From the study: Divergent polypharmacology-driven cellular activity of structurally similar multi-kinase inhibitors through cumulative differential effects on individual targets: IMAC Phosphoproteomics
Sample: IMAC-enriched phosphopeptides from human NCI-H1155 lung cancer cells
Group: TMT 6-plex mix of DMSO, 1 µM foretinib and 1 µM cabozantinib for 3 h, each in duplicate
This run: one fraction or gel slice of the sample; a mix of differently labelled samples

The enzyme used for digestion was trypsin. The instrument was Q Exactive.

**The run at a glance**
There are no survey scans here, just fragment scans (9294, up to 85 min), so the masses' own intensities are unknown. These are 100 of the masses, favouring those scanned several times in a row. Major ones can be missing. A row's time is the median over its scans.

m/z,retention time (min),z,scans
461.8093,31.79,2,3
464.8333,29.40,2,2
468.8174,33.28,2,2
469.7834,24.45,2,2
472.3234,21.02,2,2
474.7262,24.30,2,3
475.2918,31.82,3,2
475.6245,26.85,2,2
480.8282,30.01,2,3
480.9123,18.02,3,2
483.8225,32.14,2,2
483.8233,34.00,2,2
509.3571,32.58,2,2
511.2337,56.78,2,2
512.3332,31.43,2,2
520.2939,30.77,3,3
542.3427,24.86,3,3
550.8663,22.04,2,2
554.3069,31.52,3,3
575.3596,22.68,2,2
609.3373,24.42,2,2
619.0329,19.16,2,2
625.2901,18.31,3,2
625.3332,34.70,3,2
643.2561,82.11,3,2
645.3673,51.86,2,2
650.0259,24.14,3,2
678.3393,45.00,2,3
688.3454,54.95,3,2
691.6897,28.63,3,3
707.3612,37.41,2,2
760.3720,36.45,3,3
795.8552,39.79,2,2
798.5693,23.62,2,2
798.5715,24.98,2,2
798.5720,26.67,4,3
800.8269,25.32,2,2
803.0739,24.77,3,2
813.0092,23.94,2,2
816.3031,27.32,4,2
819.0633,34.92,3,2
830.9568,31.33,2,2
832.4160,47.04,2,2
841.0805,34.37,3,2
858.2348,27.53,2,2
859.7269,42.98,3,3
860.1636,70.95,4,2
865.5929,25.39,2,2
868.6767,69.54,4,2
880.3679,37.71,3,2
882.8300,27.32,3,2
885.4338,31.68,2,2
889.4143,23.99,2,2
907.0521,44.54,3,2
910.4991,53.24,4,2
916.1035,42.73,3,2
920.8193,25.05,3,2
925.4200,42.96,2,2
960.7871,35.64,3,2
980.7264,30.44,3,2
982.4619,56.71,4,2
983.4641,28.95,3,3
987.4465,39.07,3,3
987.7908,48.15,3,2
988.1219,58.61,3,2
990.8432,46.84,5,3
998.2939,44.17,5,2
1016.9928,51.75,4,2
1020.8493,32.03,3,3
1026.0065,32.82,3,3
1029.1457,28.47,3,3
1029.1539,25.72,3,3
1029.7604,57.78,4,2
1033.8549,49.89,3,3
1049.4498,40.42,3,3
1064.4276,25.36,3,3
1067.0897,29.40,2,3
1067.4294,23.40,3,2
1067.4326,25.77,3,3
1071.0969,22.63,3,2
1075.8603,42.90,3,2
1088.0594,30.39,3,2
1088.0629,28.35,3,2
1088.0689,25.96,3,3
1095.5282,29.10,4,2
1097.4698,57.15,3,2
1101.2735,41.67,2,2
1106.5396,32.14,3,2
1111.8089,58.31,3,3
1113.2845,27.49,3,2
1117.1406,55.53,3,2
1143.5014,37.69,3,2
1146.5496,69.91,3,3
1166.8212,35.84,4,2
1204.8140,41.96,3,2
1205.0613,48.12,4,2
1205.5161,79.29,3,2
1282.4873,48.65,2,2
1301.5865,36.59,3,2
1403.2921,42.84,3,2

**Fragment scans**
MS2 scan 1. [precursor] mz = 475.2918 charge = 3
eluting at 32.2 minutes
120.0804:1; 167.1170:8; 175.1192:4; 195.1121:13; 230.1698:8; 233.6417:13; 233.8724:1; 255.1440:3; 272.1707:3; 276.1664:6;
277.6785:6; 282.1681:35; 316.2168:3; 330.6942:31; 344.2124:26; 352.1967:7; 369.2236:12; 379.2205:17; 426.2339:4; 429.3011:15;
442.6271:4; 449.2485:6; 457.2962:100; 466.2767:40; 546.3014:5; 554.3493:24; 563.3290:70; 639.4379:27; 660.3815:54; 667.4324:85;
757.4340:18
Best candidate: (tmt)-NLPLPPPPPPR
Estimated confidence: very strong
Could also be: -
Protein: Heterogeneous nuclear ribonucleoprotein K (HNRNPK, P61978)
Labelled peaks:
- 175.1192: y1 +R
- 272.1707: y2 +P
- 369.2236: y3 +P
- 466.2767: y4 +P
- 233.6417: y4++
- 563.3290: y5 +P
- 282.1681: y5++
- 660.3815: y6 +P
- 330.6942: y6++
- 757.4340: y7 +P
- 379.2205: y7++
- 344.2124: b1 +(tmt)-N
- 457.2962: b2 +L
- 554.3493: b3 +P
- 667.4324: b4 +L
- 255.1440: y2-NH3
- 352.1967: y3-NH3
- 449.2485: y4-NH3
- 546.3014: y5-NH3
- 316.2168: a1
- 429.3011: a2
- 639.4379: a4
- 167.1170: int. PP-CO
- 195.1121: int. PP
- 230.1698: intact tag

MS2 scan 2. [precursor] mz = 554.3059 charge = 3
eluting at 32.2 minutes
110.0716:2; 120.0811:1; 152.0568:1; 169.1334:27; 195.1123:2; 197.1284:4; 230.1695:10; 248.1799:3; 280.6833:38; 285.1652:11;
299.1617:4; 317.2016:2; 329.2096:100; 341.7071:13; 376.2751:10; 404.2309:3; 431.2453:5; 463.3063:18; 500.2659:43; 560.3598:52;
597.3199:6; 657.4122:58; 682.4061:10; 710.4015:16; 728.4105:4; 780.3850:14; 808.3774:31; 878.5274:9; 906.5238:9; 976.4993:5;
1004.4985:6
Best candidate: (tmt)-SNS(ph)PLPVPPSK(tmt)
Estimated confidence: very strong
Could also be: -
Protein: Serine/arginine-rich splicing factor 6 (SRSF6, Q13247)
Labelled peaks:
- 376.2751: y1 +K(tmt)
- 463.3063: y2 +S
- 560.3598: y3 +P
- 280.6833: y3++
- 657.4122: y4 +P
- 329.2096: y4++
- 317.2016: b1 +(tmt)-S
- 431.2453: b2 +N
- 808.3774: b5 +S(ph)PL
- 1004.4985: b7 +PV
- 500.2659: b3-H3PO4
- 597.3199: b4-H3PO4
- 710.4015: b5-H3PO4
- 906.5238: b7-H3PO4
- 780.3850: a5
- 976.4993: a7
- 169.1334: int. PV-CO
- 195.1123: int. PP
- 197.1284: int. PV
- 230.1695: intact tag

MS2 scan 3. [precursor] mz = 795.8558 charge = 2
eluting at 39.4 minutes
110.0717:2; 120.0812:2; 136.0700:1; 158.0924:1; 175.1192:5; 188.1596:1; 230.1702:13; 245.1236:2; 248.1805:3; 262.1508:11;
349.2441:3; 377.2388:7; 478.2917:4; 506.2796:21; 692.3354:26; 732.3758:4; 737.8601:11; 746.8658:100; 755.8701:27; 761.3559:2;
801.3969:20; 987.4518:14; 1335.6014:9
Best candidate: (tmt)-FEPES(ph)PGFESR
Estimated confidence: very strong
Could also be: -
Protein: Zinc finger protein 768 (ZNF768, Q9H5H4)
Labelled peaks:
- 175.1192: y1 +R
- 262.1508: y2 +S
- 692.3354: y6
- 377.2388: b1 +(tmt)-F
- 506.2796: b2 +E
- 732.3758: b4 +PE
- 158.0924: y1-NH3
- 245.1236: y2-NH3
- 761.3559: y7-H3PO4
- 987.4518: y9-H3PO4
- 801.3969: b5-H3PO4
- 349.2441: a1
- 746.8658: precursor-H3PO4++
- 120.0812: immonium F
- 230.1702: intact tag

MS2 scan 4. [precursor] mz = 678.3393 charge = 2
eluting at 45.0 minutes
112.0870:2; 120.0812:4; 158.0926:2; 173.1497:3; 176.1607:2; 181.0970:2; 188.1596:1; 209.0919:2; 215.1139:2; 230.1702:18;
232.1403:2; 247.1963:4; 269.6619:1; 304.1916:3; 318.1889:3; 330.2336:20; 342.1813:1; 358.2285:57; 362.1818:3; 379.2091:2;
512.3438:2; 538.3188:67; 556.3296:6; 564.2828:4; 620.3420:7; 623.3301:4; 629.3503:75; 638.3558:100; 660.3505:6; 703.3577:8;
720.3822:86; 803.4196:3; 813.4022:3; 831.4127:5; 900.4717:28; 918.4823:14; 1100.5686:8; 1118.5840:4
Best candidate: (tmt)-QPT(ph)PPFFGR
Estimated confidence: very strong
Could also be: -
Protein: RNA-binding protein 14 (RBM14, Q96PK6)
Labelled peaks:
- 232.1403: y2 +GR
- 379.2091: y3 +F
- 623.3301: y5 +PF
- 720.3822: y6 +P
- 358.2285: b1 +(tmt)-Q
- 158.0926: y1-NH3
- 215.1139: y2-NH3
- 362.1818: y3-NH3
- 703.3577: y6-NH3
- 803.4196: y7-H3PO4
- 900.4717: y8-H3PO4
- 538.3188: b3-H3PO4
- 330.2336: a1
- 629.3503: precursor-H3PO4++
- 342.1813: int. PPF
- 112.0870: immonium R-NH3
- 120.0812: immonium F
- 230.1702: intact tag

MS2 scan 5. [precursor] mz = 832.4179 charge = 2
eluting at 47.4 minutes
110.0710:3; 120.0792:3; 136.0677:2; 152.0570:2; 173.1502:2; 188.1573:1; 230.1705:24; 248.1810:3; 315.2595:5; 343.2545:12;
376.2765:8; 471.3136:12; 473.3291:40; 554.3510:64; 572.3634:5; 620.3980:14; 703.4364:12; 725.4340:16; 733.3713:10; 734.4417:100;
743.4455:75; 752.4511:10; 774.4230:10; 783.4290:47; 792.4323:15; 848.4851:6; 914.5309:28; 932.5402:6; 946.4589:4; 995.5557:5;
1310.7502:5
Best candidate: (tmt)-LQT(ph)PNT(ph)FPK(tmt)
Estimated confidence: very strong
Could also be: -
Protein: Nucleolar and coiled-body phosphoprotein 1 (NOLC1, Q14978)
Labelled peaks:
- 376.2765: y1 +K(tmt)
- 473.3291: y2 +P
- 620.3980: y3 +F
- 343.2545: b1 +(tmt)-L
- 471.3136: b2 +Q
- 703.4364: y4-H3PO4
- 914.5309: y6-H3PO4
- 554.3510: b3-H3PO4
- 946.4589: b6-H3PO4
- 315.2595: a1
- 783.4290: precursor-H3PO4++
- 120.0792: immonium F
- 230.1705: intact tag

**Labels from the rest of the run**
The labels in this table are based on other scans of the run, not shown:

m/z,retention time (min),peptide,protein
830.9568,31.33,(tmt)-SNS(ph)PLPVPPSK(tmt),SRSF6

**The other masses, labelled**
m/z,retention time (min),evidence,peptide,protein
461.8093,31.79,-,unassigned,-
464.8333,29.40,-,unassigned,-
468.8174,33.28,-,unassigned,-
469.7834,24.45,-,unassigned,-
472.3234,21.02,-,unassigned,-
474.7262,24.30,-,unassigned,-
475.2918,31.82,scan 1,(tmt)-NLPLPPPPPPR,HNRNPK
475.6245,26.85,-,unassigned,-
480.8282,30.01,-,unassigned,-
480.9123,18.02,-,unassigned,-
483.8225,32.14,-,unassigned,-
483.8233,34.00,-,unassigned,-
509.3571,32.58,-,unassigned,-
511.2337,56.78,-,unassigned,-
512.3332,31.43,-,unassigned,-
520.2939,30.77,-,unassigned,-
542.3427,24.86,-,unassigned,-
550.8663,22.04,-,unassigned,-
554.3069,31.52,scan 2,(tmt)-SNS(ph)PLPVPPSK(tmt),SRSF6
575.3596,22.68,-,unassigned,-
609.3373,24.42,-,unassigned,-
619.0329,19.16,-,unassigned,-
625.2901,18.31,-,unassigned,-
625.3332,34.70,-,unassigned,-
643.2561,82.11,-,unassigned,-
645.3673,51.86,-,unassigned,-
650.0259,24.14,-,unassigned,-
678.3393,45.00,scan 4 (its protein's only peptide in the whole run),(tmt)-QPT(ph)PPFFGR,RBM14 (rests on one peptide)
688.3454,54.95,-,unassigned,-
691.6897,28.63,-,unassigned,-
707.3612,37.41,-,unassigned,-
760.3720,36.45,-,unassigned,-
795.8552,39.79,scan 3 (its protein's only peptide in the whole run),(tmt)-FEPES(ph)PGFESR,ZNF768 (rests on one peptide)
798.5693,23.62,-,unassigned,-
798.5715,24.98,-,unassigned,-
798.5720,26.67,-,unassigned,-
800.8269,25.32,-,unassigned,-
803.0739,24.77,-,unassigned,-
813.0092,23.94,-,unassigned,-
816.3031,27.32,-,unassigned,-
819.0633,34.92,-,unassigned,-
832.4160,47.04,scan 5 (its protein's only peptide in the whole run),(tmt)-LQT(ph)PNT(ph)FPK(tmt),NOLC1 (rests on one peptide)
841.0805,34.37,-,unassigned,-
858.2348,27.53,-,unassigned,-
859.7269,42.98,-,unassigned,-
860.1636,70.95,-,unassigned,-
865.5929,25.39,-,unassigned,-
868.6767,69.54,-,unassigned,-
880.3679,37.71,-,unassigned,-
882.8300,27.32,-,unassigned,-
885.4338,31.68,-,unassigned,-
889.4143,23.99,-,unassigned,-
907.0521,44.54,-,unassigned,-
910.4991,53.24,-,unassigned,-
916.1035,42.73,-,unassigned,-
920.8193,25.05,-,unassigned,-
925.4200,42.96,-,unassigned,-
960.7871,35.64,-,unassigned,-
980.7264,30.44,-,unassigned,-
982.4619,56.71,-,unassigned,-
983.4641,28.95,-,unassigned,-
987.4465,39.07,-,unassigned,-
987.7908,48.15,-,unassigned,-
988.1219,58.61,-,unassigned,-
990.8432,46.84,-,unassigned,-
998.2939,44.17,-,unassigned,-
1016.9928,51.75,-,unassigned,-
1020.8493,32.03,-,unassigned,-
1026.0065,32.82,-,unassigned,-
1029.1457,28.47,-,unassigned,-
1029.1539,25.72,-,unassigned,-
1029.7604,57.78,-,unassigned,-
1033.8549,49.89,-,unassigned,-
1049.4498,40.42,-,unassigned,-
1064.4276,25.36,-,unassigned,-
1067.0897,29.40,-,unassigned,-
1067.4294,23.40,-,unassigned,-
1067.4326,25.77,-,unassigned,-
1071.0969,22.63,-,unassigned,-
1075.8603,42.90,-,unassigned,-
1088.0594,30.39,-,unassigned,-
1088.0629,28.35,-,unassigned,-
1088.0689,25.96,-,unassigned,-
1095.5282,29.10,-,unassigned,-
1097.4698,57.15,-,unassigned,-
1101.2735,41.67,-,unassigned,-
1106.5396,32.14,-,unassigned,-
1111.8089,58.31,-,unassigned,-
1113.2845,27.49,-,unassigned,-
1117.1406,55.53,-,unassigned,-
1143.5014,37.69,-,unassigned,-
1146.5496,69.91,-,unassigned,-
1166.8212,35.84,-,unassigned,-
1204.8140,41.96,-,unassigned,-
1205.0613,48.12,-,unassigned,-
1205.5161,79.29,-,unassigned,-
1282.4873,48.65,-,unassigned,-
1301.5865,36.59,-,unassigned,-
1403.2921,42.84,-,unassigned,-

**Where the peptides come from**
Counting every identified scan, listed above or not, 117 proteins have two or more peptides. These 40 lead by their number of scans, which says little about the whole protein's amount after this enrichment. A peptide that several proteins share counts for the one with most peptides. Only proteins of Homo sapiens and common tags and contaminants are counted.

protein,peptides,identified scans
"Nuclear ubiquitous casein and cyclin-dependent kinase substrate 1 (NUCKS1, Q9H1E3)",3,19
"Actin, cytoplasmic 1 (ACTB, P60709)",7,13
"Microtubule-associated protein 1B (MAP1B, P46821)",4,8
"Serine/arginine repetitive matrix protein 2 (SRRM2, Q9UQ35)",6,7
"Elongation factor 2 (EEF2, P13639)",5,7
"Heat shock cognate 71 kDa protein (HSPA8, P11142)",4,7
"Bcl-2-associated transcription factor 1 (BCLAF1, Q9NYF8)",3,7
"Microtubule-associated protein 1A (MAP1A, P78559)",4,6
"Nucleolin (NCL, P19338)",4,6
"Nucleolar RNA helicase 2 (DDX21, Q9NR30)",3,6
"Serine/arginine-rich splicing factor 6 (SRSF6, Q13247)",2,6
"Ubiquitin-like modifier-activating enzyme 1 (UBA1, P22314)",5,5
"Cofilin-1 (CFL1, P23528)",3,5
"Serine/arginine repetitive matrix protein 1 (SRRM1, Q8IYB3)",3,5
"Tubulin beta-4B chain (TUBB4B, P68371)",4,4
"Myosin-9 (MYH9, P35579)",4,4
"Heterogeneous nuclear ribonucleoprotein R (HNRNPR, O43390)",3,4
"Heat shock protein HSP 90-alpha (HSP90AA1, P07900)",3,4
"Lamin-B1 (LMNB1, P20700)",3,4
"Zinc finger CCCH domain-containing protein 13 (ZC3H13, Q5T200)",3,4
"Large ribosomal subunit protein uL14 (RPL23, P62829)",3,4
"Glutamine--fructose-6-phosphate aminotransferase [isomerizing] 1 (GFPT1, Q06210)",2,4
"Eukaryotic translation initiation factor 4B (EIF4B, P23588)",2,4
"La-related protein 1 (LARP1, Q6PKG0)",2,4
"Tryptophan--tRNA ligase, cytoplasmic (WARS1, P23381)",3,3
"Eukaryotic initiation factor 4A-I (EIF4A1, P60842)",3,3
"Alpha-internexin (INA, Q16352)",3,3
"Endoplasmin (HSP90B1, P14625)",3,3
"Non-POU domain-containing octamer-binding protein (NONO, Q15233)",3,3
"60 kDa heat shock protein, mitochondrial (HSPD1, P10809)",3,3
"Alpha-enolase (ENO1, P06733)",3,3
"Annexin A2 (ANXA2, P07355)",3,3
"Microtubule-associated protein 4 (MAP4, P27816)",3,3
"Eukaryotic translation initiation factor 2 subunit 2 (EIF2S2, P20042)",3,3
"Calmodulin-1 (CALM1, P0DP23)",2,3
"Polyadenylate-binding protein 1 (PABPC1, P11940) (or a close relative)",2,3
"Large ribosomal subunit protein uL11 (RPL12, P30050)",2,3
"Thioredoxin-related transmembrane protein 1 (TMX1, Q9H3N1)",2,3
"Heterogeneous nuclear ribonucleoprotein K (HNRNPK, P61978)",2,3
"Large ribosomal subunit protein eL8 (RPL7A, P62424)",2,3